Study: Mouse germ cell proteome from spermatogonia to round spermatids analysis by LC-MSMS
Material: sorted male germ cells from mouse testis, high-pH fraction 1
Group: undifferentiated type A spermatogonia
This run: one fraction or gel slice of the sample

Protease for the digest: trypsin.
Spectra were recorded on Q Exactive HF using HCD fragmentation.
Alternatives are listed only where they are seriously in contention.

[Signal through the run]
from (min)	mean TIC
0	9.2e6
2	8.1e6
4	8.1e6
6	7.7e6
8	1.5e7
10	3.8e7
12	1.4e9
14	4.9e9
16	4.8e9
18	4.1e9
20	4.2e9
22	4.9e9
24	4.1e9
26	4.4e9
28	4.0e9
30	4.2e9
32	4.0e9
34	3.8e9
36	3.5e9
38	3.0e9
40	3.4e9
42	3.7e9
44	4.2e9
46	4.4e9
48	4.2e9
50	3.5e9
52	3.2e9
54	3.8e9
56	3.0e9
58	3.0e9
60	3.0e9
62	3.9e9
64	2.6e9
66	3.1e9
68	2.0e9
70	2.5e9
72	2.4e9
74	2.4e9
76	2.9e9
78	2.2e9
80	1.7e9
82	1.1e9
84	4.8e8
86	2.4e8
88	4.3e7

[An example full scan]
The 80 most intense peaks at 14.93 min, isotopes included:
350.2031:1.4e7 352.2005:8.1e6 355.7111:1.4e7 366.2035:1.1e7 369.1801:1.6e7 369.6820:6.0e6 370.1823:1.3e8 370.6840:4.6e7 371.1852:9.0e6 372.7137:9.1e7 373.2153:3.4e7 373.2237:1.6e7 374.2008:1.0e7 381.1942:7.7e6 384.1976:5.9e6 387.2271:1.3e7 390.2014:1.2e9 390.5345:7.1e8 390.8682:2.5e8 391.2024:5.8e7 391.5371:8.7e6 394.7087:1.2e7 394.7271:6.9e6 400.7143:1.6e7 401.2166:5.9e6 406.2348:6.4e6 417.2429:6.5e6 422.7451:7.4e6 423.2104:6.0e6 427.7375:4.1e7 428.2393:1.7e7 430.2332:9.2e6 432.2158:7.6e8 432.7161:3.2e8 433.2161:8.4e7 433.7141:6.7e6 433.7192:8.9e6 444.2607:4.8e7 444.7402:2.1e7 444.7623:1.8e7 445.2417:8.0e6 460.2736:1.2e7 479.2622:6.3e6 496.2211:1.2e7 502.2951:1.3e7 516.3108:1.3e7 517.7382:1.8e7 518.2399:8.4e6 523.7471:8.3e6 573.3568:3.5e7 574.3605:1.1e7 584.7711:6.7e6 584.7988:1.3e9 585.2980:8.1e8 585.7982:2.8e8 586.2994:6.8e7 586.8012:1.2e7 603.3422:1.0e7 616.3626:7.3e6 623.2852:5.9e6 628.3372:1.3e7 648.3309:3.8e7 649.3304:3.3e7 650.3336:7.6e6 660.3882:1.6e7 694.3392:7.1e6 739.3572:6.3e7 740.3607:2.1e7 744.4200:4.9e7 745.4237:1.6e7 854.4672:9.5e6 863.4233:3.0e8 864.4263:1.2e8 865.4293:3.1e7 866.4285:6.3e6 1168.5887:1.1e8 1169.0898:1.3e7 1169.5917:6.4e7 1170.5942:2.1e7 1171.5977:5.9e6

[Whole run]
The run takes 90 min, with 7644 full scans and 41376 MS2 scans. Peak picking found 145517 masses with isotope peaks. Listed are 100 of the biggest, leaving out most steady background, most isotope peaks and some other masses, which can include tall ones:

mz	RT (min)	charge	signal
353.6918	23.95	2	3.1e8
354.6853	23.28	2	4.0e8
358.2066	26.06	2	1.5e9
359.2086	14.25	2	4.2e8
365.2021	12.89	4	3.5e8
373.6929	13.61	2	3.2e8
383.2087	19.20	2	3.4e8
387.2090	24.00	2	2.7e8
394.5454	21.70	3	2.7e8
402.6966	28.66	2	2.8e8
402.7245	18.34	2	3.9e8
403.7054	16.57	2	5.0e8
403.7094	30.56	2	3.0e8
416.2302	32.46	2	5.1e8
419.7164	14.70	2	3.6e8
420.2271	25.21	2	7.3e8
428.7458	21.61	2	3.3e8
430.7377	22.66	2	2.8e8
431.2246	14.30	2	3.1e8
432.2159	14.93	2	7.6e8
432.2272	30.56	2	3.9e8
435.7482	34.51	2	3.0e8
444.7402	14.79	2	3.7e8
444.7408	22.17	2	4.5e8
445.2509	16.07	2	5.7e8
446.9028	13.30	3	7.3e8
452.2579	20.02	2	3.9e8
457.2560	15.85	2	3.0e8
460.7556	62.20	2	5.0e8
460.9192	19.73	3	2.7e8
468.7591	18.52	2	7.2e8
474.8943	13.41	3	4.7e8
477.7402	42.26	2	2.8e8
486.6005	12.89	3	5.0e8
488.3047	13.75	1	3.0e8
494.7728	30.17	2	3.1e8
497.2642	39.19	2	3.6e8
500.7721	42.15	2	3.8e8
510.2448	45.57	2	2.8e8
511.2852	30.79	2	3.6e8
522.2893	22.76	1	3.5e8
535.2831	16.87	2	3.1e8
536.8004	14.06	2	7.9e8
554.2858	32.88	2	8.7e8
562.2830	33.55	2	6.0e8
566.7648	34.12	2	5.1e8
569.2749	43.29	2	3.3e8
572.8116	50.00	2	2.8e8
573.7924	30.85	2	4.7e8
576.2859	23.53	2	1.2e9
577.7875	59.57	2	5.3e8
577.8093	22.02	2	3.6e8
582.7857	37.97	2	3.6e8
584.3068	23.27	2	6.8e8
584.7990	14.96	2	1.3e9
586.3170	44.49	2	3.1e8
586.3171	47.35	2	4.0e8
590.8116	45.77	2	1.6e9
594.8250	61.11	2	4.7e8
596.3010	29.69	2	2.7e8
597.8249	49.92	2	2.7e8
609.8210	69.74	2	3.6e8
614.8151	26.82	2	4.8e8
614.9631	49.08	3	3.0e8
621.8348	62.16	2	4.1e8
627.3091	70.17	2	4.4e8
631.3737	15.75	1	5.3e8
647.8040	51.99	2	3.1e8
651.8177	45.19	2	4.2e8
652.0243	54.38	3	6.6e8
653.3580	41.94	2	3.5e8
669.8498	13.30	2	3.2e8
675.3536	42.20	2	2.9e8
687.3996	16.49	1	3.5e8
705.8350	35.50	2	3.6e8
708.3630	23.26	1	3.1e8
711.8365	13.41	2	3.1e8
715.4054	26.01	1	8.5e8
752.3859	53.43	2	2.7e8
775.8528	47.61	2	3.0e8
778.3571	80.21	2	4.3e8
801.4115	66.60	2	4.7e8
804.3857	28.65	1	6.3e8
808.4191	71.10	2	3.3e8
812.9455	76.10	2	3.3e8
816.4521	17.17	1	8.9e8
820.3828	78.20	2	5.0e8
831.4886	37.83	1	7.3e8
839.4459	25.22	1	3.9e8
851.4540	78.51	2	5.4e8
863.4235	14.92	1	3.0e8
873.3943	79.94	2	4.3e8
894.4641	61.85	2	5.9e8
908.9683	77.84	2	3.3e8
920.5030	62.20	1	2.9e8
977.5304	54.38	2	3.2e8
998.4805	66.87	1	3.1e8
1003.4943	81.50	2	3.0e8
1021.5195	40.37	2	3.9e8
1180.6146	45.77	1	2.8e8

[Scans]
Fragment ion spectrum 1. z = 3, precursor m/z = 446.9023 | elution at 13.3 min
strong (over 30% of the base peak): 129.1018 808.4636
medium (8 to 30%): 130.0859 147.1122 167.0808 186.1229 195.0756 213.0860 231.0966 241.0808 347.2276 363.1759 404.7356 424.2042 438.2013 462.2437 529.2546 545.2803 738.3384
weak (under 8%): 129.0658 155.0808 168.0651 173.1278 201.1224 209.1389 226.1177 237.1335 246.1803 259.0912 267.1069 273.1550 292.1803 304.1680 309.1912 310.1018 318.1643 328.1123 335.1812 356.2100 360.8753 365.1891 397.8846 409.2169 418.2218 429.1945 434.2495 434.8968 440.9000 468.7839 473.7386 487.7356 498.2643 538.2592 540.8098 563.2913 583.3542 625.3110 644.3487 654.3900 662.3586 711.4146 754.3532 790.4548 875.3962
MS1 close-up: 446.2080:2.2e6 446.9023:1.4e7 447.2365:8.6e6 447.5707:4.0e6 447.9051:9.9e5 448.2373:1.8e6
Fragment matches: y1+ +K (147.1122); y2+ +V (246.1803); y3+ +T (347.2276); y5+ +HV (583.3542); y5++ (292.1803); y6+ +A (654.3900); y7+ +G (711.4146); y7++ (356.2100); y8+ +P (808.4636); y8++ (404.7356); y9++ +K (468.7839); y11++ +SG (540.8098); y11+++ (360.8753); b2+ +EE (259.0912); y1-H2O+ (129.1018); y1-NH3+ (130.0859); y8-H2O+ (790.4548); b2-H2O+ (241.0808); b3-H2O+ (328.1123); b8-H2O+ (738.3384); b9-H2O+ (875.3962); b9-H2O++ (438.2013); b10-H2O++ (487.7356); b11-H2O++ (538.2592); a2+ (231.0966); precursor-H2O+++ (440.9000); internal-GA (129.0658); internal-PG (155.0808); internal-VT-CO (173.1278); internal-GK (186.1229); internal-VT (201.1224); internal-HV-CO (209.1389); internal-PGA (226.1177); internal-HV (237.1335); internal-SGK (273.1550); internal-PGAH (363.1759); internal-GAHV (365.1891); internal-AHVT (409.2169); internal-PGAHV (462.2437); internal-PGAHVT (563.2913)
Ranking:
  EESGKPGAHVTVK - very high

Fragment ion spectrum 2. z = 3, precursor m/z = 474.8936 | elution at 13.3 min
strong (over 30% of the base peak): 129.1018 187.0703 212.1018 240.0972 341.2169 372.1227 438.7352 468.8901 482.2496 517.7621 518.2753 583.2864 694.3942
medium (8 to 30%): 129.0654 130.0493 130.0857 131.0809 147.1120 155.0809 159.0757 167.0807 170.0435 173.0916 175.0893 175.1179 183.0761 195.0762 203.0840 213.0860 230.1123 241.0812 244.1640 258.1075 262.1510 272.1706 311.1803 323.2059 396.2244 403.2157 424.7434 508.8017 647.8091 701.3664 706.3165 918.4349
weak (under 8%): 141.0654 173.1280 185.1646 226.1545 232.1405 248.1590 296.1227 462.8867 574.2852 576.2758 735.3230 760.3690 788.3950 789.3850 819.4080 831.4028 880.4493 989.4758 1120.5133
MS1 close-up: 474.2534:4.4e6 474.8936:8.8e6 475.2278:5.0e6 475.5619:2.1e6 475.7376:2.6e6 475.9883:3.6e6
Fragment matches: y1+ +R (175.1179); y2+ +G (232.1405); y7++ (403.2157); y8++ +A (438.7352); y9++ +S (482.2496); y11++ +MA (583.2864); y12++ +E (647.8091); b2+ +QE (258.1075); y6-NH3+ (701.3664); y7-NH3+ (788.3950); y11-H2O++ (574.2852); b2-H2O+ (240.0972); b2-NH3+ (241.0812); b3-NH3+ (372.1227); a2+ (230.1123); precursor-H2O+++ (468.8901); internal-AS-CO (131.0809); internal-AS-H2O (141.0654); internal-AS (159.0757); internal-MA-CO (175.0893); internal-MA (203.0840)
Ranking:
  QEMASASSSQR(me2)GR - high

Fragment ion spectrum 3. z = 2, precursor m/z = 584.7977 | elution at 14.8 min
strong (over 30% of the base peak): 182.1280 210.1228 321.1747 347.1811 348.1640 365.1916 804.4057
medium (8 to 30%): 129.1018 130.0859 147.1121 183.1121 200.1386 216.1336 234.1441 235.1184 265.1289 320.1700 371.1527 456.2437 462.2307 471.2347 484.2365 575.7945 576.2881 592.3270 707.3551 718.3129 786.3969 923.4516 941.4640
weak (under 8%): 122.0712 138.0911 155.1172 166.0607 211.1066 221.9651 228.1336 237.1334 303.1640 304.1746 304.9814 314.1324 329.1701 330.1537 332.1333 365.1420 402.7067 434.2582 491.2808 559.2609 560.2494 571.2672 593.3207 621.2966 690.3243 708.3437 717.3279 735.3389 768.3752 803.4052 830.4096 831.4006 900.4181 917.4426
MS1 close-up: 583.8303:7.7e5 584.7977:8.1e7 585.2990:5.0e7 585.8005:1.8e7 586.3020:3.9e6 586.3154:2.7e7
Fragment matches: y1+ +K (147.1121); y2+ +S (234.1441); y3+ +S (321.1747); y4+ +I (434.2582); y5+ +G (491.2808); y6+ +T (592.3270); y7+ +D (707.3551); y8+ +P (804.4057); y8++ (402.7067); y9+ +H (941.4640); y9++ (471.2347); b2+ +QV (228.1336); b3+ +H (365.1916); b7+ (735.3389); y1-H2O+ (129.1018); y1-NH3+ (130.0859); y2-H2O+ (216.1336); y3-H2O+ (303.1640); y7-NH3+ (690.3243); y8-H2O+ (786.3969); y9-H2O+ (923.4516); y9-H2O++ (462.2307); b2-H2O+ (210.1228); b2-NH3+ (211.1066); b3-H2O+ (347.1811); b3-NH3+ (348.1640); b5-H2O+ (559.2609); b5-NH3+ (560.2494); b7-H2O+ (717.3279); b7-NH3+ (718.3129); b8-H2O+ (830.4096); b8-NH3+ (831.4006); b9-H2O+ (917.4426); a2+ (200.1386); precursor-H2O++ (575.7945); precursor-NH3++ (576.2881); internal-HP (235.1184); internal-VH (237.1334); internal-PDT (314.1324); internal-PDTG (371.1527); internal-PDTGI (484.2365); internal-PDTGIS (571.2672)
Ranking:
  QVHPDTGISSK - very high

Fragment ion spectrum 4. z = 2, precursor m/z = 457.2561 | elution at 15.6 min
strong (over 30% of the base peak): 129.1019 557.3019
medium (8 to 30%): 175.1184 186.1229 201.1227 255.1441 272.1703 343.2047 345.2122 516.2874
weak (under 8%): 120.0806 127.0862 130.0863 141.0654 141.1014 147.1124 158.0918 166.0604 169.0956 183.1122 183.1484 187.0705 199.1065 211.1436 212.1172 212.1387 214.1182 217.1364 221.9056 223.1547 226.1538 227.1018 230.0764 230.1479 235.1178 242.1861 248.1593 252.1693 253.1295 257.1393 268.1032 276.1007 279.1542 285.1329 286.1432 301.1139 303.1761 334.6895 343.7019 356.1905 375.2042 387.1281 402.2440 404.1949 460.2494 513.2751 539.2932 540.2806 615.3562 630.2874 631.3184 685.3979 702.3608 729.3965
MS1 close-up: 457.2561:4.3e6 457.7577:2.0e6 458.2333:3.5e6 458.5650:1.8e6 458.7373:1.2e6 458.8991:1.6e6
Fragment matches: y1+ +R (175.1184); y2+ +P (272.1703); y4+ +ST (460.2494); y5+ +P (557.3019); y5++ (279.1542); y6+ +K (685.3979); y6++ (343.2047); y1-NH3+ (158.0918); y2-NH3+ (255.1441); y3-NH3+ (356.1905); y5-H2O+ (539.2932); y5-NH3+ (540.2806); y6-NH3++ (334.6895); a2+ (201.1227); internal-TP (199.1065); internal-KP (226.1538); internal-LK (242.1861)
Ranking:
  DLKPSTPR - very high

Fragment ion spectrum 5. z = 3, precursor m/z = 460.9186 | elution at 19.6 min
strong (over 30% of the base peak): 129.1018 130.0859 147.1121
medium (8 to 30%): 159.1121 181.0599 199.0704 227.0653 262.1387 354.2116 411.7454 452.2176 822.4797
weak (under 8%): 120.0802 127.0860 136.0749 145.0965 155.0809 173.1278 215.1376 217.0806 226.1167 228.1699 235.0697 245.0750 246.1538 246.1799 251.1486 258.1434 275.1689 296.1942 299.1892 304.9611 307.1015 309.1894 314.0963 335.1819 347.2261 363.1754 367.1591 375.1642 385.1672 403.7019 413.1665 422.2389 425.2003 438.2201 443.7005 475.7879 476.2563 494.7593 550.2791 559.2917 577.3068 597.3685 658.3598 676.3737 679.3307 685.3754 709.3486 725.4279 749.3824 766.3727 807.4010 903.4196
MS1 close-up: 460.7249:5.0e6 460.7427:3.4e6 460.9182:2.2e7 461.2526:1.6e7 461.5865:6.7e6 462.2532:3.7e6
Fragment matches: y1+ +K (147.1121); y2+ +V (246.1799); y3+ +T (347.2261); y5+ +HL (597.3685); y5++ (299.1892); y7+ +GA (725.4279); y8+ +P (822.4797); y8++ (411.7454); y9++ +K (475.7879); b2+ +ED (245.0750); y1-H2O+ (129.1018); y1-NH3+ (130.0859); y2-H2O+ (228.1699); y7-H2O++ (354.2116); b2-H2O+ (227.0653); b3-H2O+ (314.0963); b4-H2O+ (413.1665); b8-H2O+ (766.3727); b9-H2O+ (903.4196); b9-H2O++ (452.2176); a2+ (217.0806); internal-PG-CO (127.0860); internal-PG (155.0809); internal-LT (215.1376); internal-PGA (226.1167); internal-HL (251.1486); internal-PGAH (363.1754); internal-PGAHL (476.2563); internal-PGAHLT (577.3068)
Ranking:
  EDSVKPGAHLTVK - very high

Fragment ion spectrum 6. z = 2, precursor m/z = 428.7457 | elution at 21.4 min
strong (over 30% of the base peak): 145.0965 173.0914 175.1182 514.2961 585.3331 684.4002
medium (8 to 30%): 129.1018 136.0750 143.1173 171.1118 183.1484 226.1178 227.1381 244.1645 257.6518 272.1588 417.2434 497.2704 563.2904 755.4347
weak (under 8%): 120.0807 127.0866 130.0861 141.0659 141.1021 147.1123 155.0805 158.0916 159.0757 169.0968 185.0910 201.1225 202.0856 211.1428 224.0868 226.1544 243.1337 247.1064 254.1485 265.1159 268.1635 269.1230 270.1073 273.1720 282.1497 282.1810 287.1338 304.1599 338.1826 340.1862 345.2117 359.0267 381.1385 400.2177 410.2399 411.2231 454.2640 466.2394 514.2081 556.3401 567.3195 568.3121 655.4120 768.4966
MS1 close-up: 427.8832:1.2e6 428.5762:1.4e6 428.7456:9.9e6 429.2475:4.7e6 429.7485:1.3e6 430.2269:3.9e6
Fragment matches: y1+ +R (175.1182); y2+ +E (304.1599); y3+ +I (417.2434); y4+ +P (514.2961); y4++ (257.6518); y5+ +A (585.3331); y6+ +V (684.4002); y7+ +A (755.4347); b2+ +TA (173.0914); b3+ +V (272.1588); y1-NH3+ (158.0916); y2-NH3+ (287.1338); y3-NH3+ (400.2177); y4-NH3+ (497.2704); y5-H2O+ (567.3195); y5-NH3+ (568.3121); b2-H2O+ (155.0805); b3-H2O+ (254.1485); a2+ (145.0965); a3+ (244.1645); internal-AP-CO (141.1021); internal-AV-CO (143.1173); internal-AP (169.0968); internal-AV (171.1118); internal-PI-CO (183.1484); internal-PI (211.1428); internal-IE (243.1337); internal-VAP (268.1635); internal-API (282.1810); internal-PIE (340.1862); internal-APIE (411.2231)
Ranking:
  TAVAPIER - very high

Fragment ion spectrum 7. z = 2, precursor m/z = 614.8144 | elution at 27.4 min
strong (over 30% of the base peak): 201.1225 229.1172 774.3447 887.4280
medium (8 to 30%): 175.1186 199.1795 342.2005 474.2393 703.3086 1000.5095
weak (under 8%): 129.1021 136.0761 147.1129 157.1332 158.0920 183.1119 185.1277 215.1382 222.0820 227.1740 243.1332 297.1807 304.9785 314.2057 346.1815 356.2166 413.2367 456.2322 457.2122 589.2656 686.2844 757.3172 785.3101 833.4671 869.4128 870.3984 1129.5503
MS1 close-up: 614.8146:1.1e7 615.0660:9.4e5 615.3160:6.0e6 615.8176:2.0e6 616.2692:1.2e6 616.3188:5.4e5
Fragment matches: y1+ +R (175.1186); y3+ +GN (346.1815); y4+ +Q (474.2393); y5+ +D (589.2656); y6+ +N (703.3086); y7+ +A (774.3447); y8+ +I (887.4280); y9+ +I (1000.5095); y10+ +E (1129.5503); b2+ +VE (229.1172); b3+ +I (342.2005); y1-NH3+ (158.0920); y4-H2O+ (456.2322); y4-NH3+ (457.2122); y6-NH3+ (686.2844); y7-NH3+ (757.3172); y8-H2O+ (869.4128); y8-NH3+ (870.3984); a2+ (201.1225); a3+ (314.2057); internal-IA-CO (157.1332); internal-IA (185.1277); internal-II-CO (199.1795); internal-EI-CO (215.1382); internal-II (227.1740); internal-EI (243.1332); internal-EII (356.2166)
Ranking:
  VEIIANDQGNR - very high

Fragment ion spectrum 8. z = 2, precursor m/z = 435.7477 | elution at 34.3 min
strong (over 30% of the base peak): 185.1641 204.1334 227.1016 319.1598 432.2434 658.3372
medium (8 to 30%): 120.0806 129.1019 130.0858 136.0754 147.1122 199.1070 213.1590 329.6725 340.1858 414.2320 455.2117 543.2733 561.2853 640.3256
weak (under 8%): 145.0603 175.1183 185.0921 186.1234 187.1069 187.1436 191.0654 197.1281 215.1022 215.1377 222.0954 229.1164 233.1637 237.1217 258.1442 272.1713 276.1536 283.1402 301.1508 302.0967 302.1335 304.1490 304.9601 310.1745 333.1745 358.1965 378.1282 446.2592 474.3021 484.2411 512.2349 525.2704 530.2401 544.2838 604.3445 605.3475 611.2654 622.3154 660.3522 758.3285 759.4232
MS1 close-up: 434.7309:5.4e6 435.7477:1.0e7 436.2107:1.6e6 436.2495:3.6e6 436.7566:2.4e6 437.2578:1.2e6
Fragment matches: y1+ +K (147.1122); y2+ +E (276.1536); y5+ +PST (561.2853); y6+ +P (658.3372); y6++ (329.6725); b2+ +VL (213.1590); y1-H2O+ (129.1019); y1-NH3+ (130.0858); y2-H2O+ (258.1442); y5-H2O+ (543.2733); y6-H2O+ (640.3256); a2+ (185.1641); internal-PPSTE (512.2349)
Ranking:
  VLPPSTEK - high

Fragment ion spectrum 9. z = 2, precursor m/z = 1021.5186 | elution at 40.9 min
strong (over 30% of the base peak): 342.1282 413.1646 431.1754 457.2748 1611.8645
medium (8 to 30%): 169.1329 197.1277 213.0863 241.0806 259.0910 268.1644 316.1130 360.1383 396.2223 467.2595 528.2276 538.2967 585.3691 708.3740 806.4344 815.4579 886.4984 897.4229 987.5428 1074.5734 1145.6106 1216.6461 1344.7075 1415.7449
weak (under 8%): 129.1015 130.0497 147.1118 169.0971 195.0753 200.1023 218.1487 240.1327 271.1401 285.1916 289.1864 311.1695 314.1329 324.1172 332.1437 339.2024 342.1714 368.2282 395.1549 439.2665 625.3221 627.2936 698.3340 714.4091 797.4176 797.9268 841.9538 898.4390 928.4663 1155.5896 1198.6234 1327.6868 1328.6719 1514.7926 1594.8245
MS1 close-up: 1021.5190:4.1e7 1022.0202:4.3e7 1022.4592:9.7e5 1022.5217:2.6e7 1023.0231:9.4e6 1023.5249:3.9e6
Fragment matches: y1+ +K (147.1118); y2+ +A (218.1487); y3+ +A (289.1864); y5+ +PA (457.2748); y6+ +K (585.3691); y7+ +E (714.4091); y8+ +T (815.4579); y9+ +A (886.4984); y10+ +T (987.5428); y11+ +S (1074.5734); y12+ +A (1145.6106); y13+ +A (1216.6461); y14+ +Q (1344.7075); y15+ +A (1415.7449); y15++ (708.3740); y17+ +PV (1611.8645); y17++ (806.4344); y18++ +A (841.9538); b1+ +(ac)-S (130.0497); b2+ +E (259.0910); b3+ +T (360.1383); b4+ +A (431.1754); b5+ +P (528.2276); b6+ +V (627.2936); b7+ +A (698.3340); b9+ +QA (897.4229); y1-H2O+ (129.1015); y14-NH3+ (1327.6868); y17-NH3+ (1594.8245); y17-NH3++ (797.9268); b2-H2O+ (241.0806); b3-H2O+ (342.1282); b4-H2O+ (413.1646); a3+ (332.1437); internal-AP (169.0971); internal-PV-CO (169.1329); internal-PV (197.1277); internal-AQ (200.1023); internal-PAA (240.1327); internal-APV (268.1644); internal-AQA (271.1401); internal-PAAA (311.1695); internal-APVA (339.2024); internal-KPAA (368.2282); internal-PVAQ (396.2223); internal-PVAQA (467.2595); internal-PVAQAA (538.2967)
Ranking:
  (ac)-SETAPVAQAASTATEKPAAAK - very high

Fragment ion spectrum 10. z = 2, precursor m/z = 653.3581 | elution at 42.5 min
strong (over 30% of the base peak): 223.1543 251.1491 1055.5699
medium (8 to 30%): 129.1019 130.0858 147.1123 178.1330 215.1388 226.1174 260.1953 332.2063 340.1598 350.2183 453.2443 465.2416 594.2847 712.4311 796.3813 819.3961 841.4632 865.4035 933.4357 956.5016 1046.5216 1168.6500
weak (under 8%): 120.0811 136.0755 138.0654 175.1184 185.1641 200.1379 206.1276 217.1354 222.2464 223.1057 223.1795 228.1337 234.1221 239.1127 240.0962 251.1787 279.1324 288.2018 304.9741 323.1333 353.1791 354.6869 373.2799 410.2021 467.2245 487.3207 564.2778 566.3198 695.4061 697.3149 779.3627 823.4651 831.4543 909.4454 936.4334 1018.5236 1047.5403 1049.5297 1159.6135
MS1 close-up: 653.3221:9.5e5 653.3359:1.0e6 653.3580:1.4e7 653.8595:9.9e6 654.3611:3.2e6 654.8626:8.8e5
Fragment matches: y1+ +K (147.1123); y2+ +I (260.1953); y3+ +L (373.2799); y4+ +N (487.3207); y6+ +PQ (712.4311); y8+ +DE (956.5016); y9+ +V (1055.5699); y10+ +L (1168.6500); b2+ +HL (251.1491); b3+ +V (350.2183); b4+ +D (465.2416); b5+ +E (594.2847); b7+ +PQ (819.3961); b7++ (410.2021); b8+ +N (933.4357); b8++ (467.2245); b9+ +L (1046.5216); b10+ +I (1159.6135); y1-H2O+ (129.1019); y1-NH3+ (130.0858); y6-NH3+ (695.4061); y7-H2O+ (823.4651); b3-H2O+ (332.2063); a2+ (223.1543); a9+ (1018.5236); internal-NL-CO (200.1379); internal-PQ (226.1174); internal-NL (228.1337); internal-PQN (340.1598); internal-PQNL (453.2443)
Ranking:
  HLVDEPQNLIK - very high

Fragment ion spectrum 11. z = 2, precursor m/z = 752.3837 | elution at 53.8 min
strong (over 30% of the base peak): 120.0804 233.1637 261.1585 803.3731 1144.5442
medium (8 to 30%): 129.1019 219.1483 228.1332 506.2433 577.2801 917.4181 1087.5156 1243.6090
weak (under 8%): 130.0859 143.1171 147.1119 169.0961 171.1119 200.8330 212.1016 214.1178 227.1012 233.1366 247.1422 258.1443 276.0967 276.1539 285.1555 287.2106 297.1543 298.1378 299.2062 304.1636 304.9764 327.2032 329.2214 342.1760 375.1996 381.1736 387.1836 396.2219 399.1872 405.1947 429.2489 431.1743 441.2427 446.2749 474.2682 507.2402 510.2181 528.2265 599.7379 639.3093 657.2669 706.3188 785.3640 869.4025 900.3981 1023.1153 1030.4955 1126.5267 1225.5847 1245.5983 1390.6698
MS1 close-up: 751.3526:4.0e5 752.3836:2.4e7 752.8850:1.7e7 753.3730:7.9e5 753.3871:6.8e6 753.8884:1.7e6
Fragment matches: y1+ +K (147.1119); y2+ +E (276.1539); y3+ +E (405.1947); y4+ +T (506.2433); y5+ +A (577.2801); y6+ +E (706.3188); y7+ +P (803.3731); y8+ +N (917.4181); y9+ +L (1030.4955); y10+ +G (1087.5156); y11+ +G (1144.5442); y12+ +V (1243.6090); y13+ +F (1390.6698); b2+ +IF (261.1585); b5+ +VGG (474.2682); y1-H2O+ (129.1019); y1-NH3+ (130.0859); y2-H2O+ (258.1443); y3-H2O+ (387.1836); y7-H2O+ (785.3640); y8-NH3+ (900.3981); y9-NH3++ (507.2402); y11-H2O+ (1126.5267); a2+ (233.1637); a5+ (446.2749); internal-GL-CO (143.1171); internal-GL (171.1119); internal-NP (212.1016); internal-VGG (214.1178); internal-FV-CO (219.1483); internal-PE (227.1012); internal-LN (228.1332); internal-FV (247.1422); internal-GLN (285.1555); internal-PEA (298.1378); internal-FVG (304.1636); internal-VGGL (327.2032); internal-GGLN (342.1760); internal-PEAT (399.1872); internal-EATE (431.1743); internal-PEATE (528.2265); internal-PEATEE (657.2669); imm. F (120.0804)
Ranking:
  IFVGGLNPEATEEK - very high

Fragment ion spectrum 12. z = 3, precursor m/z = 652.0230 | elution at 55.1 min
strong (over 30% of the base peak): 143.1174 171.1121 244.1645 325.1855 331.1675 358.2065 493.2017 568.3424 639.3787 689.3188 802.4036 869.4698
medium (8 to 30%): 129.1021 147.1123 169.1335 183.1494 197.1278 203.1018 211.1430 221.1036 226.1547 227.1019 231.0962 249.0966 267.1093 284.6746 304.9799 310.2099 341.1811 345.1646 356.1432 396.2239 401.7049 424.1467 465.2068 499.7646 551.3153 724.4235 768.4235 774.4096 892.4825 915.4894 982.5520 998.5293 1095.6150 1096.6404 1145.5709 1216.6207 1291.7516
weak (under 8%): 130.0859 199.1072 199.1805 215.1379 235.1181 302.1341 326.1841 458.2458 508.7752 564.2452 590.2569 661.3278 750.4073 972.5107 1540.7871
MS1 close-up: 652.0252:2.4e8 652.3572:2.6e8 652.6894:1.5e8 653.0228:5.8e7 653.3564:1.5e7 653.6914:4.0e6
Fragment matches: y1+ +K (147.1123); y2+ +P (244.1645); y3+ +N (358.2065); y5+ +PL (568.3424); y5++ (284.6746); y6+ +A (639.3787); y7+ +E (768.4235); y8+ +T (869.4698); y9+ +L (982.5520); y12+ +PVL (1291.7516); y16++ (892.4825); b2+ +VA (171.1121); b9+ (972.5107); y1-H2O+ (129.1021); y1-NH3+ (130.0859); y2-H2O+ (226.1547); y3-NH3+ (341.1811); y5-NH3+ (551.3153); y7-H2O+ (750.4073); a2+ (143.1174); internal-PV-CO (169.1335); internal-PL-CO (183.1494); internal-PV (197.1278); internal-PE-CO (199.1072); internal-TE-CO (203.1018); internal-PL (211.1430); internal-LT (215.1379); internal-PE (227.1019); internal-TE (231.0962); internal-HP (235.1181); internal-EH-H2O (249.0966); internal-EH (267.1093); internal-TEA (302.1341); internal-PVL (310.2099); internal-PLN (325.1855); internal-PEE (356.1432); internal-APLN (396.2239); internal-PEEH (493.2017); internal-PEEHP (590.2569); internal-PEEHPV (689.3188)
Ranking:
  VAPEEHPVLLTEAPLNPK - high
  VAPDEHPILLTEAPLNPK - very low
The evidence is split between these peptides.

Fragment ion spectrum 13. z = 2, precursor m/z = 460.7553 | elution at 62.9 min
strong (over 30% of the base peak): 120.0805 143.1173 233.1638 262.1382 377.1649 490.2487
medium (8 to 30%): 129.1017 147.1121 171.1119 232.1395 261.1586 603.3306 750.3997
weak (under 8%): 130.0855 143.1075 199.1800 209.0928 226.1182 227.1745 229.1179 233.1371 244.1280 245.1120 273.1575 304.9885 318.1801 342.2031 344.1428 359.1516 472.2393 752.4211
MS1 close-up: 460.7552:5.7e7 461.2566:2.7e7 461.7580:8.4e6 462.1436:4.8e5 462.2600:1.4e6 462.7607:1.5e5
Fragment matches: y1+ +K (147.1121); y2+ +D (262.1382); y3+ +D (377.1649); y4+ +I (490.2487); y5+ +I (603.3306); y6+ +F (750.3997); b2+ +GL (171.1119); b3+ +F (318.1801); y1-H2O+ (129.1017); y1-NH3+ (130.0855); y2-H2O+ (244.1280); y2-NH3+ (245.1120); y3-H2O+ (359.1516); y4-H2O+ (472.2393); a2+ (143.1173); internal-II-CO (199.1800); internal-II (227.1745); internal-ID (229.1179); internal-LF-CO (233.1638); internal-LF (261.1586); internal-IID (342.2031); internal-IDD (344.1428); imm. F (120.0805)
Ranking:
  GLFIIDDK - very high

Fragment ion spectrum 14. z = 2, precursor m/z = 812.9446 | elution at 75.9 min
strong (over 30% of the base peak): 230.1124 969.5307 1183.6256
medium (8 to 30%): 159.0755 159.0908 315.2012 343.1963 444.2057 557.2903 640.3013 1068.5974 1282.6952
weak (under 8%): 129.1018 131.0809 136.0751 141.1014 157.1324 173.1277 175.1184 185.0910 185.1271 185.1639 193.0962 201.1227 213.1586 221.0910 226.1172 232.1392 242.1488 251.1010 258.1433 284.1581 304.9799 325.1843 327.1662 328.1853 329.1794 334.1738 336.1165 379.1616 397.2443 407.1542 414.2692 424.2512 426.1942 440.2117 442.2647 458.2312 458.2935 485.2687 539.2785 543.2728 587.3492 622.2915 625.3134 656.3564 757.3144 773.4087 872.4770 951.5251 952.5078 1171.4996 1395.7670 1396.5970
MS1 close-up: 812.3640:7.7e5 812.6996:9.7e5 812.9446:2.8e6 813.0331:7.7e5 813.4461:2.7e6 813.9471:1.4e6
Fragment matches: y1+ +R (175.1184); y2+ +G (232.1392); y5+ +ELL (587.3492); y7+ +GE (773.4087); y8+ +V (872.4770); y9+ +P (969.5307); y9++ (485.2687); y10+ +V (1068.5974); y11+ +D (1183.6256); y12+ +V (1282.6952); y13+ +I (1395.7670); b2+ +TG (159.0755); b3+ +A (230.1124); b4+ +I (343.1963); b5+ +V (442.2647); b6+ +D (557.2903); b7+ +V (656.3564); y9-H2O+ (951.5251); y9-NH3+ (952.5078); b4-H2O+ (325.1843); b5-H2O+ (424.2512); b6-H2O+ (539.2785); a2+ (131.0809); a4+ (315.2012); a5+ (414.2692); internal-AI-CO (157.1324); internal-AI (185.1271); internal-IV-CO (185.1639); internal-IV (213.1586); internal-GAI (242.1488); internal-IVD (328.1853); internal-PVGEEL (625.3134)
Ranking:
  TGAIVDVPVGEELLGR - very high

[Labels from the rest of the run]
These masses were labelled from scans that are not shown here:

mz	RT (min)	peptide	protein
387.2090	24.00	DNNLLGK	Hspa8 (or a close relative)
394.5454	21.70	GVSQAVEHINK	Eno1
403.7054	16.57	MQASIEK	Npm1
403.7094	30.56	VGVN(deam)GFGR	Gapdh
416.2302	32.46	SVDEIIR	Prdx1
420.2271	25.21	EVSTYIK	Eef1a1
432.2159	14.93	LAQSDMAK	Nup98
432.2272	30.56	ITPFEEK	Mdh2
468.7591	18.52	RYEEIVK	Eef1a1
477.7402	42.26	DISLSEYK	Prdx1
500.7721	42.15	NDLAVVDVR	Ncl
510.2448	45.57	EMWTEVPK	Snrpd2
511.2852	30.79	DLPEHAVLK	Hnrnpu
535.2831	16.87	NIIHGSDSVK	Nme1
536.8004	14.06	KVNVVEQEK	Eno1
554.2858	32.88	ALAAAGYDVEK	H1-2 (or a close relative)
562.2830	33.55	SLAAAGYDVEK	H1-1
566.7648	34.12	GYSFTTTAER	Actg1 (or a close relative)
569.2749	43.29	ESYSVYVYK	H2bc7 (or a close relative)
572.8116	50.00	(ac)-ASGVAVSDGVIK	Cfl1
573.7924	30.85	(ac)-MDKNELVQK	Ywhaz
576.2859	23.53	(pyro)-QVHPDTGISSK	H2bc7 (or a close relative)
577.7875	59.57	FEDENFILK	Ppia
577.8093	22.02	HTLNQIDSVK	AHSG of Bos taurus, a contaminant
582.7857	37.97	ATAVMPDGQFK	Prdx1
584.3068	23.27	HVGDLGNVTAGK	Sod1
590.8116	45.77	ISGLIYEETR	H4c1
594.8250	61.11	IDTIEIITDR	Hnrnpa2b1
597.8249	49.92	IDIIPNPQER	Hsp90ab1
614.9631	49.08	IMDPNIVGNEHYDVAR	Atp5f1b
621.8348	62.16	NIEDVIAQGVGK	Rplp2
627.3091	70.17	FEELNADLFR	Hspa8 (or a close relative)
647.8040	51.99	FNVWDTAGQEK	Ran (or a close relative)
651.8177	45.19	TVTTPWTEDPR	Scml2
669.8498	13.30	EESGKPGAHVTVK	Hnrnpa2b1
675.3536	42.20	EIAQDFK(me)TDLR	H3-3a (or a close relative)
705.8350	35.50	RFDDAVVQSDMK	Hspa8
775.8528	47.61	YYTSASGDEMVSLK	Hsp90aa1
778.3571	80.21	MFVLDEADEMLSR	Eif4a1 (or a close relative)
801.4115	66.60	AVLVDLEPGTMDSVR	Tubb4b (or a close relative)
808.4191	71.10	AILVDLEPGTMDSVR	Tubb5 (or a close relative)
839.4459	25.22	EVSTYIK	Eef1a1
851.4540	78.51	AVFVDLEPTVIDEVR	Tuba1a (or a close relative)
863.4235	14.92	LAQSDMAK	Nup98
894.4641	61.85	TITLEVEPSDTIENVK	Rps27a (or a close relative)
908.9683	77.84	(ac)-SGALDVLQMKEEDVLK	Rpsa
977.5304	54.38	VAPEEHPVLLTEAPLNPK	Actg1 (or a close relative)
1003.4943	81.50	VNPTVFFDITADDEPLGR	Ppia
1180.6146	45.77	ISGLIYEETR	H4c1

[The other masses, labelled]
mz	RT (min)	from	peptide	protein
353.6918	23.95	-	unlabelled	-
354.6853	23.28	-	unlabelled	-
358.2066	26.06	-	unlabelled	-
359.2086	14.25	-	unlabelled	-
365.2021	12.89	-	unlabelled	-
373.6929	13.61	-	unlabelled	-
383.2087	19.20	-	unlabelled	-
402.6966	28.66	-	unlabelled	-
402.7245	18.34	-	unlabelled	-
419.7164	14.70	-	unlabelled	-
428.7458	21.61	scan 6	TAVAPIER	Slc25a31 (or a close relative)
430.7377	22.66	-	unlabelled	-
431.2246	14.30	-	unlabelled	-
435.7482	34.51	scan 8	VLPPSTEK	RIKEN cDNA 2900026A02 gene (A0A1B0GR85)
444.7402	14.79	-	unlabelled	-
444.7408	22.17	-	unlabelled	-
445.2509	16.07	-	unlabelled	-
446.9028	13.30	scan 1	EESGKPGAHVTVK	Hnrnpa2b1
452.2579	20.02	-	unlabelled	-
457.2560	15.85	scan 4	DLKPSTPR	Npm1
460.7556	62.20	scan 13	GLFIIDDK	Prdx1 (or a close relative)
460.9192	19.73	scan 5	EDSVKPGAHLTVK	Hnrnpa3
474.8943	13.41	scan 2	QEMASASSSQR(me2)GR	Hnrnpa1
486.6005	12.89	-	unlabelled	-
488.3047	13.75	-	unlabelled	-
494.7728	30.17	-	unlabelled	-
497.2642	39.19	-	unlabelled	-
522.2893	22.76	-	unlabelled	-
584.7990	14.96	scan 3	QVHPDTGISSK	H2bc7 (or a close relative)
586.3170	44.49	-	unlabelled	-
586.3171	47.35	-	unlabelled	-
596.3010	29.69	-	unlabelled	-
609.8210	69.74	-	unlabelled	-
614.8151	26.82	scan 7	VEIIANDQGNR	Hspa8 (or a close relative)
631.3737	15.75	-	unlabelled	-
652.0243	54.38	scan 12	VAPEEHPVLLTEAPLNPK	Actg1 (or a close relative)
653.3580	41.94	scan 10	HLVDEPQNLIK	ALB of Bos taurus, a contaminant
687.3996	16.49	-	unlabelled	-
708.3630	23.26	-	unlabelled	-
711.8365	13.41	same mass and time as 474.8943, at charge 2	QEMASASSSQR(me2)GR	Hnrnpa1
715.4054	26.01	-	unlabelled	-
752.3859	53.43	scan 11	IFVGGLNPEATEEK	Hnrnpab
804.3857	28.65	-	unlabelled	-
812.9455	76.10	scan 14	TGAIVDVPVGEELLGR	Atp5f1a
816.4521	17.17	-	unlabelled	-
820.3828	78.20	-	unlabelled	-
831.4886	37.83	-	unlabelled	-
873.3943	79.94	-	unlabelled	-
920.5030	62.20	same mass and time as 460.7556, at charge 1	GLFIIDDK	Prdx1 (or a close relative)
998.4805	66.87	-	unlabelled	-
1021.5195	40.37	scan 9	(ac)-SETAPVAQAASTATEKPAAAK	H1-1

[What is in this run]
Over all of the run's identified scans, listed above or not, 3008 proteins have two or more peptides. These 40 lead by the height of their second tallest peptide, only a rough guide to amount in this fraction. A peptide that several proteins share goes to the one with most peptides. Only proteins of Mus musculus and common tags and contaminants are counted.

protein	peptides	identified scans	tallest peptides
Histone H2B type 1-F/J/L (H2bc7, P10853) (or a close relative)	12	137	1.9e9 1.3e9 3.3e8
Elongation factor 1-alpha 1 (Eef1a1, P10126)	12	30	7.3e8 7.2e8 1.8e8
Actin, cytoplasmic 2 (Actg1, P63260)	15	65	6.8e8 6.6e8 5.6e8
Ubiquitin-ribosomal protein eS31 fusion protein (Rps27a, P62983)	7	28	6.1e8 5.9e8 1.0e7
Tubulin alpha-1A chain (Tuba1a, P68369) (or a close relative)	11	29	5.7e8 5.4e8 3.4e8
Peroxiredoxin-1 (Prdx1, P35700)	7	21	5.1e8 5.0e8 3.6e8
Heat shock cognate 71 kDa protein (Hspa8, P63017)	18	56	5.2e8 4.8e8 4.4e8
Heterogeneous nuclear ribonucleoproteins A2/B1 (Hnrnpa2b1, O88569)	17	45	7.3e8 4.7e8 2.5e8
Histone H1.1 (H1-1, P43275)	6	25	6.0e8 3.9e8 6.2e6
Heterogeneous nuclear ribonucleoprotein A1 (Hnrnpa1, P49312)	12	20	4.7e8 3.6e8 2.5e8
Peptidyl-prolyl cis-trans isomerase A (Ppia, P17742)	9	31	5.3e8 3.0e8 1.0e8
Nucleophosmin (Npm1, Q61937)	7	13	5.0e8 3.0e8 1.5e8
Histone H3.3 (H3-3a, P84244) (or a close relative)	4	50	1.0e9 2.9e8 1.0e7
ATP synthase F(1) complex catalytic subunit beta, mitochondrial (Atp5f1b, P56480)	8	22	3.0e8 2.8e8 1.7e8
Heat shock protein HSP 90-beta (Hsp90ab1, P11499)	28	92	6.0e8 2.7e8 2.5e8
Alpha-enolase (Eno1, P17182)	13	24	7.9e8 2.7e8 2.2e8
Nucleolin (Ncl, P09405)	15	24	3.8e8 2.6e8 2.3e8
ADP/ATP translocase 4 (Slc25a31, Q3V132)	2	4	3.3e8 2.4e8
Cofilin-1 (Cfl1, P18760)	7	14	2.8e8 2.3e8 2.0e8
Heat shock protein HSP 90-alpha (Hsp90aa1, P07901)	15	28	3.0e8 2.1e8 1.3e8
14-3-3 protein zeta/delta (Ywhaz, P63101)	11	19	4.7e8 2.1e8 1.2e8
Malate dehydrogenase, mitochondrial (Mdh2, P08249)	5	7	3.9e8 2.1e8 7.3e7
Glyceraldehyde-3-phosphate dehydrogenase (Gapdh, P16858)	8	27	3.0e8 2.0e8 1.3e8
Superoxide dismutase [Cu-Zn] (Sod1, P08228)	3	7	6.8e8 2.0e8 1.0e6
Heterogeneous nuclear ribonucleoprotein A3 (Hnrnpa3, Q8BG05)	9	22	2.7e8 1.9e8 1.2e8
High mobility group protein B2 (Hmgb2, P30681)	9	14	2.5e8 1.9e8 1.1e8
Protein disulfide-isomerase A3 (Pdia3, P27773)	18	33	2.1e8 1.8e8 1.7e8
Probable ATP-dependent RNA helicase DDX5 (Ddx5, Q61656)	13	28	2.1e8 1.8e8 1.2e8
Tubulin beta-4B chain (Tubb4b, P68372) (or a close relative)	2	15	4.7e8 1.8e8
Pyruvate kinase PKM (Pkm, P52480)	20	39	3.4e8 1.7e8 1.6e8
T-complex protein 1 subunit theta (Cct8, P42932)	16	26	2.3e8 1.7e8 1.3e8
D-3-phosphoglycerate dehydrogenase (Phgdh, Q61753)	14	19	1.8e8 1.7e8 9.7e7
Calmodulin-1 (Calm1, P0DP26)	6	19	2.0e8 1.7e8 1.3e8
Parkinson disease protein 7 homolog (Park7, Q99LX0)	4	8	1.7e8 1.7e8 9.9e7
Heterogeneous nuclear ribonucleoprotein U (Hnrnpu, Q8VEK3)	18	25	3.6e8 1.6e8 1.2e8
60 kDa heat shock protein, mitochondrial (Hspd1, P63038)	10	20	2.6e8 1.6e8 1.2e8
Scm polycomb group protein like 2 (Scml2, B1AVB2)	13	15	4.2e8 1.6e8 7.2e7
Large ribosomal subunit protein P2 (Rplp2, P99027)	4	8	4.1e8 1.6e8 3.0e7
Transitional endoplasmic reticulum ATPase (Vcp, Q01853)	18	35	2.3e8 1.5e8 1.2e8
Elongation factor 2 (Eef2, P58252)	15	31	2.1e8 1.5e8 1.1e8

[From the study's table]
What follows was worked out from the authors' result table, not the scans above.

Proteome of undifferentiated type A spermatogonia from mouse testis (rows 1–316 of 7277)

Undifferentiated type A spermatogonia are the stem and progenitor cells that sustain sperm production in the mouse testis. The cells were isolated from testis as one of nine populations spanning spermatogenesis, from spermatogonia through meiotic spermatocytes to round spermatids. Their proteins were digested, fractionated at high pH and measured by label-free mass spectrometry.

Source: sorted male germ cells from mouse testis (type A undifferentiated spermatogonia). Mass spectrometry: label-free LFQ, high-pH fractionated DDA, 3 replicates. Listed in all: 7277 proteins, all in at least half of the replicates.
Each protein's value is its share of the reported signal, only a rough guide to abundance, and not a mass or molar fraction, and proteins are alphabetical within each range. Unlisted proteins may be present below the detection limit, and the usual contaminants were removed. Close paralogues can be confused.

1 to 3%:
Symbol	Accession	Description
Actg1	P63260	Actin, cytoplasmic 2
H4c1	P62806	Histone H4
Hsp90ab1	P11499	Heat shock protein HSP 90-beta

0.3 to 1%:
Symbol	Accession	Name
Atp5f1a	Q03265	ATP synthase F(1) complex subunit alpha, mitochondrial
Atp5f1b	P56480	ATP synthase F(1) complex catalytic subunit beta, mitochondrial
Cct2	P80314	T-complex protein 1 subunit beta
Cct6a	P80317	T-complex protein 1 subunit zeta
Cct8	P42932	T-complex protein 1 subunit theta
Dync1h1	Q9JHU4	Cytoplasmic dynein 1 heavy chain 1
Eef1a1	P10126	Elongation factor 1-alpha 1
Eef2	P58252	Elongation factor 2
Eif4a1	P60843	Eukaryotic initiation factor 4A-I
Eno1	P17182	Alpha-enolase
Gapdh	P16858	Glyceraldehyde-3-phosphate dehydrogenase
H1-2	P15864	Histone H1.2
H2bc7/H2bc12/Hist1h2bp/…	P10853	Histone H2B type 1-F/J/L
Hist1h2af/H2ac12/H2ac25/…	Q8CGP5	Histone H2A type 1-F
Hnrnpa2b1	O88569	Heterogeneous nuclear ribonucleoproteins A2/B1
Hsp90aa1	P07901	Heat shock protein HSP 90-alpha
Hsp90b1	P08113	Endoplasmin
Hspa5	P20029	Endoplasmic reticulum chaperone BiP
Hspa8	P63017	Heat shock cognate 71 kDa protein
Hspd1	P63038	60 kDa heat shock protein, mitochondrial
Mdh2	P08249	Malate dehydrogenase, mitochondrial
Ncl	P09405	Nucleolin
Nme1	P15532	Nucleoside diphosphate kinase A
Npm1	Q61937	Nucleophosmin
P4hb	P09103	Protein disulfide-isomerase
Pdia3	P27773	Protein disulfide-isomerase A3
Pkm	P52480	Pyruvate kinase PKM
Ppia	P17742	Peptidyl-prolyl cis-trans isomerase A
Prdx1	P35700	Peroxiredoxin-1
Sod1	P08228	Superoxide dismutase [Cu-Zn]
Tuba3a	P05214	Tubulin alpha-3 chain
Tubb4b	P68372	Tubulin beta-4B chain
Vcp	Q01853	Transitional endoplasmic reticulum ATPase
Ywhaz	P63101	14-3-3 protein zeta/delta

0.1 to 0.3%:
Gene	Accession	Name
Acly	Q91V92	ATP-citrate synthase
Aco2	Q99KI0	Aconitate hydratase, mitochondrial
Actc1	P68033	Actin, alpha cardiac muscle 1
Afg2a	Q3UMC0	ATPase family gene 2 protein homolog A
Ahcy	P50247	Adenosylhomocysteinase
Akr1b1	P45376	Aldo-keto reductase family 1 member B1
Aldoa	P05064	Fructose-bisphosphate aldolase A
Atic	Q9CWJ9	Bifunctional purine biosynthesis protein ATIC
Cacybp	Q9CXW3	Calcyclin-binding protein
Cad	B2RQC6	Multifunctional protein CAD
Calm3/Calm2/Calm1	P0DP28	Calmodulin-3
Cand1	Q6ZQ38	Cullin-associated NEDD8-dissociated protein 1
Cct3	P80318	T-complex protein 1 subunit gamma
Cct4	P80315	T-complex protein 1 subunit delta
Cct5	P80316	T-complex protein 1 subunit epsilon
Cct7	P80313	T-complex protein 1 subunit eta
Cfl1	P18760	Cofilin-1
Cltc	Q68FD5	Clathrin heavy chain 1
Cs	Q9CZU6	Citrate synthase, mitochondrial
Cse1l	Q9ERK4	Exportin-2
Dars1	Q922B2	Aspartate--tRNA ligase, cytoplasmic
Ddb1	Q3U1J4	DNA damage-binding protein 1
Ddx1	Q91VR5	ATP-dependent RNA helicase DDX1
Ddx21	Q9JIK5	Nucleolar RNA helicase 2
Ddx39b	Q9Z1N5	Spliceosome RNA helicase Ddx39b
Ddx5	Q61656	Probable ATP-dependent RNA helicase DDX5
Dhx9	O70133	ATP-dependent RNA helicase A
Eef1b	O70251	Elongation factor 1-beta
Eef1d	P57776	Elongation factor 1-delta
Eef1g	Q9D8N0	Elongation factor 1-gamma
Eftud2	O08810	116 kDa U5 small nuclear ribonucleoprotein component
Eif3a	P23116	Eukaryotic translation initiation factor 3 subunit A
Eif4a3	Q91VC3	Eukaryotic initiation factor 4A-III
Eprs1	Q8CGC7	Bifunctional glutamate/proline--tRNA ligase
Fasn	P19096	Fatty acid synthase
Fkbp4	P30416	Peptidyl-prolyl cis-trans isomerase FKBP4
Flna	Q8BTM8	Filamin-A
Fubp1	Q91WJ8	Far upstream element-binding protein 1
Fus	P56959	RNA-binding protein FUS
Gars1	Q9CZD3	Glycine--tRNA ligase
Gpi	P06745	Glucose-6-phosphate isomerase
Gstm2	P15626	Glutathione S-transferase Mu 2
H1-1	P43275	Histone H1.1
H3-3a/H3-5	P84244	Histone H3.3
Hadha	Q8BMS1	Trifunctional enzyme subunit alpha, mitochondrial
Hadhb	Q99JY0	Trifunctional enzyme subunit beta, mitochondrial
Hmgb1	P63158	High mobility group protein B1
Hmgb2	P30681	High mobility group protein B2
Hnrnpa1	P49312	Heterogeneous nuclear ribonucleoprotein A1
Hnrnpa3	Q8BG05	Heterogeneous nuclear ribonucleoprotein A3
Hnrnpab	Q99020	Heterogeneous nuclear ribonucleoprotein A/B
Hnrnpc	Q9Z204	Heterogeneous nuclear ribonucleoproteins C1/C2
Hnrnpd	Q60668	Heterogeneous nuclear ribonucleoprotein D0
Hnrnpf	Q9Z2X1	Heterogeneous nuclear ribonucleoprotein F
Hnrnph1	O35737	Heterogeneous nuclear ribonucleoprotein H
Hnrnpk	P61979	Heterogeneous nuclear ribonucleoprotein K
Hnrnpl	Q8R081	Heterogeneous nuclear ribonucleoprotein L
Hnrnpm	Q9D0E1	Heterogeneous nuclear ribonucleoprotein M
Hnrnpu	Q8VEK3	Heterogeneous nuclear ribonucleoprotein U
Hspa2	P17156	Heat shock-related 70 kDa protein 2
Hspa4	Q61316	Heat shock 70 kDa protein 4
Hspa9	P38647	Stress-70 protein, mitochondrial
Hspe1	Q64433	10 kDa heat shock protein, mitochondrial
Hyou1	Q9JKR6	Hypoxia up-regulated protein 1
Impdh2	P24547	Inosine-5'-monophosphate dehydrogenase 2
Kpnb1	P70168	Importin subunit beta-1
Lig1	P37913	DNA ligase 1
Lmnb1	P14733	Lamin-B1
Lrpprc	Q6PB66	Leucine-rich PPR motif-containing protein, mitochondrial
Mageb4	A2A9R3	Melanoma-associated antigen B4
Map4	P27546	Microtubule-associated protein 4
Matr3	Q8K310	Matrin-3
Mcm2	P97310	DNA replication licensing factor MCM2
Mcm3	P25206	DNA replication licensing factor MCM3
Mcm4	P49717	DNA replication licensing factor MCM4
Mcm5	P49718	DNA replication licensing factor MCM5
Mcm6	P97311	DNA replication licensing factor MCM6
Mcm7	Q61881	DNA replication licensing factor MCM7
Msh2	P43247	DNA mismatch repair protein Msh2
Mybbp1a	Q7TPV4	Myb-binding protein 1A
Myh9	Q8VDD5	Myosin-9
Nap1l1	P28656	Nucleosome assembly protein 1-like 1
Nasp	Q99MD9	Nuclear autoantigenic sperm protein
Nudc	O35685	Nuclear migration protein nudC
Numa1	E9Q7G0	Nuclear mitotic apparatus protein 1
Pabpc1	P29341	Polyadenylate-binding protein 1
Park7	Q99LX0	Parkinson disease protein 7 homolog
Parp1	P11103	Poly [ADP-ribose] polymerase 1
Pdia4	P08003	Protein disulfide-isomerase A4
Pebp1	P70296	Phosphatidylethanolamine-binding protein 1
Pfn1	P62962	Profilin-1
Pgam1	Q9DBJ1	Phosphoglycerate mutase 1
Phgdh	Q61753	D-3-phosphoglycerate dehydrogenase
Ppa1	Q9D819	Inorganic pyrophosphatase
Ppib	P24369	Peptidyl-prolyl cis-trans isomerase B
Prpf19	Q99KP6	Pre-mRNA-processing factor 19
Prpf8	Q99PV0	Pre-mRNA-processing-splicing factor 8
Psmc2	P46471	26S proteasome regulatory subunit 7
Psmd2	Q8VDM4	26S proteasome non-ATPase regulatory subunit 2
Rack1	P68040	Small ribosomal subunit protein RACK1
Ran	P62827	GTP-binding nuclear protein Ran
Rpl10a	P53026	Large ribosomal subunit protein uL1
Rpl13	P47963	Large ribosomal subunit protein eL13
Rpl23a	P62751	Large ribosomal subunit protein uL23
Rpl3	P27659	Large ribosomal subunit protein uL3
Rpl4	Q9D8E6	Large ribosomal subunit protein uL4
Rpl5	P47962	Large ribosomal subunit protein uL18
Rpl7	P14148	Large ribosomal subunit protein uL30
Rpl7a	P12970	Large ribosomal subunit protein eL8
Rpl8	P62918	Large ribosomal subunit protein uL2
Rplp0	P14869	Large ribosomal subunit protein uL10
Rplp2	P99027	Large ribosomal subunit protein P2
Rpn1	Q91YQ5	Dolichyl-diphosphooligosaccharide--protein glycosyltransferase subunit 1
Rps12	P63323	Small ribosomal subunit protein eS12
Rps19	Q9CZX8	Small ribosomal subunit protein eS19
Rps2	P25444	Small ribosomal subunit protein uS5
Rps27a	P62983	Ubiquitin-ribosomal protein eS31 fusion protein
Rps3	P62908	Small ribosomal subunit protein uS3
Rps3a	P97351	Small ribosomal subunit protein eS1
Rps4x	P62702	Small ribosomal subunit protein eS4
Rpsa	P14206	Small ribosomal subunit protein uS2
Serbp1	Q9CY58	SERPINE1 mRNA-binding protein 1
Sf3b1	Q99NB9	Splicing factor 3B subunit 1
Sfpq	Q8VIJ6	Splicing factor, proline- and glutamine-rich
Shmt2	Q9CZN7	Serine hydroxymethyltransferase, mitochondrial
Slc25a31	Q3V132	ADP/ATP translocase 4
Smchd1	Q6P5D8	Structural maintenance of chromosomes flexible hinge domain-containing protein 1
Snrnp200	Q6P4T2	U5 small nuclear ribonucleoprotein 200 kDa helicase
Sptan1	P16546	Spectrin alpha chain, non-erythrocytic 1
Sptbn1	Q62261	Spectrin beta chain, non-erythrocytic 1
Ssb	P32067	Lupus La protein homolog
Stip1	Q60864	Stress-induced-phosphoprotein 1
Syncrip	Q7TMK9	Heterogeneous nuclear ribonucleoprotein Q
Taldo1	Q93092	Transaldolase
Tcp1	P11983	T-complex protein 1 subunit alpha
Thop1	Q8C1A5	Thimet oligopeptidase
Tkt	P40142	Transketolase
Top2a	Q01320	DNA topoisomerase 2-alpha
Tpr	F6ZDS4	Nucleoprotein TPR
Trim28	Q62318	Transcription intermediary factor 1-beta
Tuba1a	P68369	Tubulin alpha-1A chain
Tubb5	P99024	Tubulin beta-5 chain
Tufm	Q8BFR5	Elongation factor Tu, mitochondrial
Uba1	Q02053	Ubiquitin-like modifier-activating enzyme 1
Uba1y	P31254	Ubiquitin-like modifier-activating enzyme 1 Y
Uchl1	Q9R0P9	Ubiquitin carboxyl-terminal hydrolase isozyme L1
Vars1	Q9Z1Q9	Valine--tRNA ligase
Ywhae	P62259	14-3-3 protein epsilon

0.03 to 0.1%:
Symbol	Accession	Protein
Aars1	Q8BGQ7	Alanine--tRNA ligase, cytoplasmic
Acaa2	Q8BWT1	3-ketoacyl-CoA thiolase, mitochondrial
Actn4	P57780	Alpha-actinin-4
Alyref	O08583	THO complex subunit 4
Anxa2	P07356	Annexin A2
Anxa6	P14824	Annexin A6
Calr	P14211	Calreticulin
Cap1	P40124	Adenylyl cyclase-associated protein 1
Chd4	Q6PDQ2	Chromodomain-helicase-DNA-binding protein 4
Ckap5	A2AGT5	Cytoskeleton-associated protein 5
Copa	Q8CIE6	Coatomer subunit alpha
Cox4i1	P19783	Cytochrome c oxidase subunit 4 isoform 1, mitochondrial
Cox5a	P12787	Cytochrome c oxidase subunit 5A, mitochondrial
Ctps1	P70698	CTP synthase 1
D1Pas1	P16381	Putative ATP-dependent RNA helicase Pl10
Ddx4	Q61496	ATP-dependent RNA helicase DDX4
Dnaja2	Q9QYJ0	DnaJ homolog subfamily A member 2
Dnmt1	P13864	DNA (cytosine-5)-methyltransferase 1
Dpp3	Q99KK7	Dipeptidyl peptidase 3
Dstn	Q9R0P5	Destrin
Ecpas	Q6PDI5	Proteasome adapter and scaffold protein ECM29
Eif3b	Q8JZQ9	Eukaryotic translation initiation factor 3 subunit B
Eif5a	P63242	Eukaryotic translation initiation factor 5A-1
Fh	P97807	Fumarate hydratase, mitochondrial
Fkbp3	Q62446	Peptidyl-prolyl cis-trans isomerase FKBP3
Gdi2	Q61598	Rab GDP dissociation inhibitor beta
Gmps	Q3THK7	GMP synthase [glutamine-hydrolyzing]
Got2	P05202	Aspartate aminotransferase, mitochondrial
Hells	Q60848	Lymphocyte-specific helicase
Huwe1	Q7TMY8	E3 ubiquitin-protein ligase HUWE1
Iars1	Q8BU30	Isoleucine--tRNA ligase, cytoplasmic
Igf2bp1	O88477	Insulin-like growth factor 2 mRNA-binding protein 1
Ilf2	Q9CXY6	Interleukin enhancer-binding factor 2
Ilf3	Q9Z1X4	Interleukin enhancer-binding factor 3
Immt	Q8CAQ8	MICOS complex subunit Mic60
Isyna1	Q9JHU9	Inositol-3-phosphate synthase 1
Khdrbs1	Q60749	KH domain-containing, RNA-binding, signal transduction-associated protein 1
Lgals1	P16045	Galectin-1
Lonp1	Q8CGK3	Lon protease homolog, mitochondrial
Mapk1	P63085	Mitogen-activated protein kinase 1
Mars1	Q68FL6	Methionine--tRNA ligase, cytoplasmic
Mdh1	P14152	Malate dehydrogenase, cytoplasmic
Msh6	P54276	DNA mismatch repair protein Msh6
Mtco2	P00405	Cytochrome c oxidase subunit 2
Nme2	Q01768	Nucleoside diphosphate kinase B
Noc3l	Q8VI84	Nucleolar complex protein 3 homolog
Nup93	Q8BJ71	Nuclear pore complex protein Nup93
Nutf2	P61971	Nuclear transport factor 2
Pa2g4	P50580	Proliferation-associated protein 2G4
Pcna	P17918	Proliferating cell nuclear antigen
Pgam2	O70250	Phosphoglycerate mutase 2
Pgd	Q9DCD0	6-phosphogluconate dehydrogenase, decarboxylating
Pgm1	Q9D0F9	Phosphoglucomutase-1
Phb1	P67778	Prohibitin 1
Phb2	O35129	Prohibitin-2
Plaa	P27612	Phospholipase A-2-activating protein
Ppid	Q9CR16	Peptidyl-prolyl cis-trans isomerase D
Ppp2r1a	Q76MZ3	Serine/threonine-protein phosphatase 2A 65 kDa regulatory subunit A alpha isoform
Prdx4	O08807	Peroxiredoxin-4
Prep	Q9QUR6	Prolyl endopeptidase
Prmt1	Q9JIF0	Protein arginine N-methyltransferase 1
Psip1	Q99JF8	PC4 and SFRS1-interacting protein
Psma1	Q9R1P4	Proteasome subunit alpha type-1
Psma3	O70435	Proteasome subunit alpha type-3
Psma5	Q9Z2U1	Proteasome subunit alpha type-5
Psma7	Q9Z2U0	Proteasome subunit alpha type-7
Psmb1	O09061	Proteasome subunit beta type-1
Psmc1	P62192	26S proteasome regulatory subunit 4
Psmc3	O88685	26S proteasome regulatory subunit 6A
Psmc4	P54775	26S proteasome regulatory subunit 6B
Psmc5	P62196	26S proteasome regulatory subunit 8
Psmc6	P62334	26S proteasome regulatory subunit 10B
Psmd11	Q8BG32	26S proteasome non-ATPase regulatory subunit 11
Psmd13	Q9WVJ2	26S proteasome non-ATPase regulatory subunit 13
Pspc1	Q8R326	Paraspeckle component 1
Rab11b	P46638	Ras-related protein Rab-11B
Ranbp2	Q9ERU9	E3 SUMO-protein ligase RanBP2
Rars1	Q9D0I9	Arginine--tRNA ligase, cytoplasmic
Rbbp4	Q60972	Histone-binding protein RBBP4
Rcc2	Q8BK67	Protein RCC2
Rpl10	Q6ZWV3	Large ribosomal subunit protein uL16
Rpl11	Q9CXW4	Large ribosomal subunit protein uL5
Rpl12	P35979	Large ribosomal subunit protein uL11
Rpl14	Q9CR57	Large ribosomal subunit protein eL14
Rpl18	P35980	Large ribosomal subunit protein eL18
Rpl21	O09167	Large ribosomal subunit protein eL21
Rpl23	P62830	Large ribosomal subunit protein uL14
Rpl26	P61255	Large ribosomal subunit protein uL24
Rpl27	P61358	Large ribosomal subunit protein eL27
Rpl31	P62900	Large ribosomal subunit protein eL31
Rpl6	P47911	Large ribosomal subunit protein eL6
Rps10	P63325	Small ribosomal subunit protein eS10
Rps13	P62301	Small ribosomal subunit protein uS15
Rps15a	P62245	Small ribosomal subunit protein uS8
Rps18	P62270	Small ribosomal subunit protein uS13
Rps24	P62849	Small ribosomal subunit protein eS24
Rps25	P62852	Small ribosomal subunit protein eS25
Rps26	P62855	Small ribosomal subunit protein eS26
Rps7	P62082	Small ribosomal subunit protein eS7
Rps8	P62242	Small ribosomal subunit protein eS8
Rps9	Q6ZWN5	Small ribosomal subunit protein uS4
Rrm1	P07742	Ribonucleoside-diphosphate reductase large subunit
Rtcb	Q99LF4	RNA-splicing ligase RtcB homolog
Sae1	Q9R1T2	SUMO-activating enzyme subunit 1
Sdha	Q8K2B3	Succinate dehydrogenase [ubiquinone] flavoprotein subunit, mitochondrial
Serpinh1	P19324	Serpin H1
Sf3a1	Q8K4Z5	Splicing factor 3A subunit 1
Sf3b3	Q921M3	Splicing factor 3B subunit 3
Sfn	O70456	14-3-3 protein sigma
Shmt1	P50431	Serine hydroxymethyltransferase, cytosolic
Slc25a3	Q8VEM8	Solute carrier family 25 member 3
Smarca5	Q91ZW3	SWI/SNF-related matrix-associated actin-dependent regulator of chromatin subfamily A member 5
Smc3	Q9CW03	Structural maintenance of chromosomes protein 3
Snd1	Q78PY7	Staphylococcal nuclease domain-containing protein 1
Snrpd2	P62317	Small nuclear ribonucleoprotein Sm D2
Srsf2	Q62093	Serine/arginine-rich splicing factor 2
Srsf6	Q3TWW8	Serine/arginine-rich splicing factor 6
Srsf7	Q8BL97	Serine/arginine-rich splicing factor 7
Ssrp1	Q08943	FACT complex subunit SSRP1
Supt16h	Q920B9	FACT complex subunit SPT16
Supt5h	O55201	Transcription elongation factor SPT5
Tagln2	Q9WVA4	Transgelin-2
Tln1	P26039	Talin-1
Tpp2	Q64514	Tripeptidyl-peptidase 2
Trip12	G5E870	E3 ubiquitin-protein ligase TRIP12
Trmt112	Q9DCG9	Multifunctional methyltransferase subunit TRM112-like protein
Ube2n	P61089	Ubiquitin-conjugating enzyme E2 N
Usp5	P56399	Ubiquitin carboxyl-terminal hydrolase 5
Vcl	Q64727	Vinculin
Wdr1	O88342	WD repeat-containing protein 1
Xpo1	Q6P5F9	Exportin-1

The most abundant proteins are general ones: chaperones such as HSP90 and HSC70, cytoplasmic actin and tubulins, translation elongation factors, core histones and subunits of the CCT chaperonin. This profile fits actively growing, proliferating cells.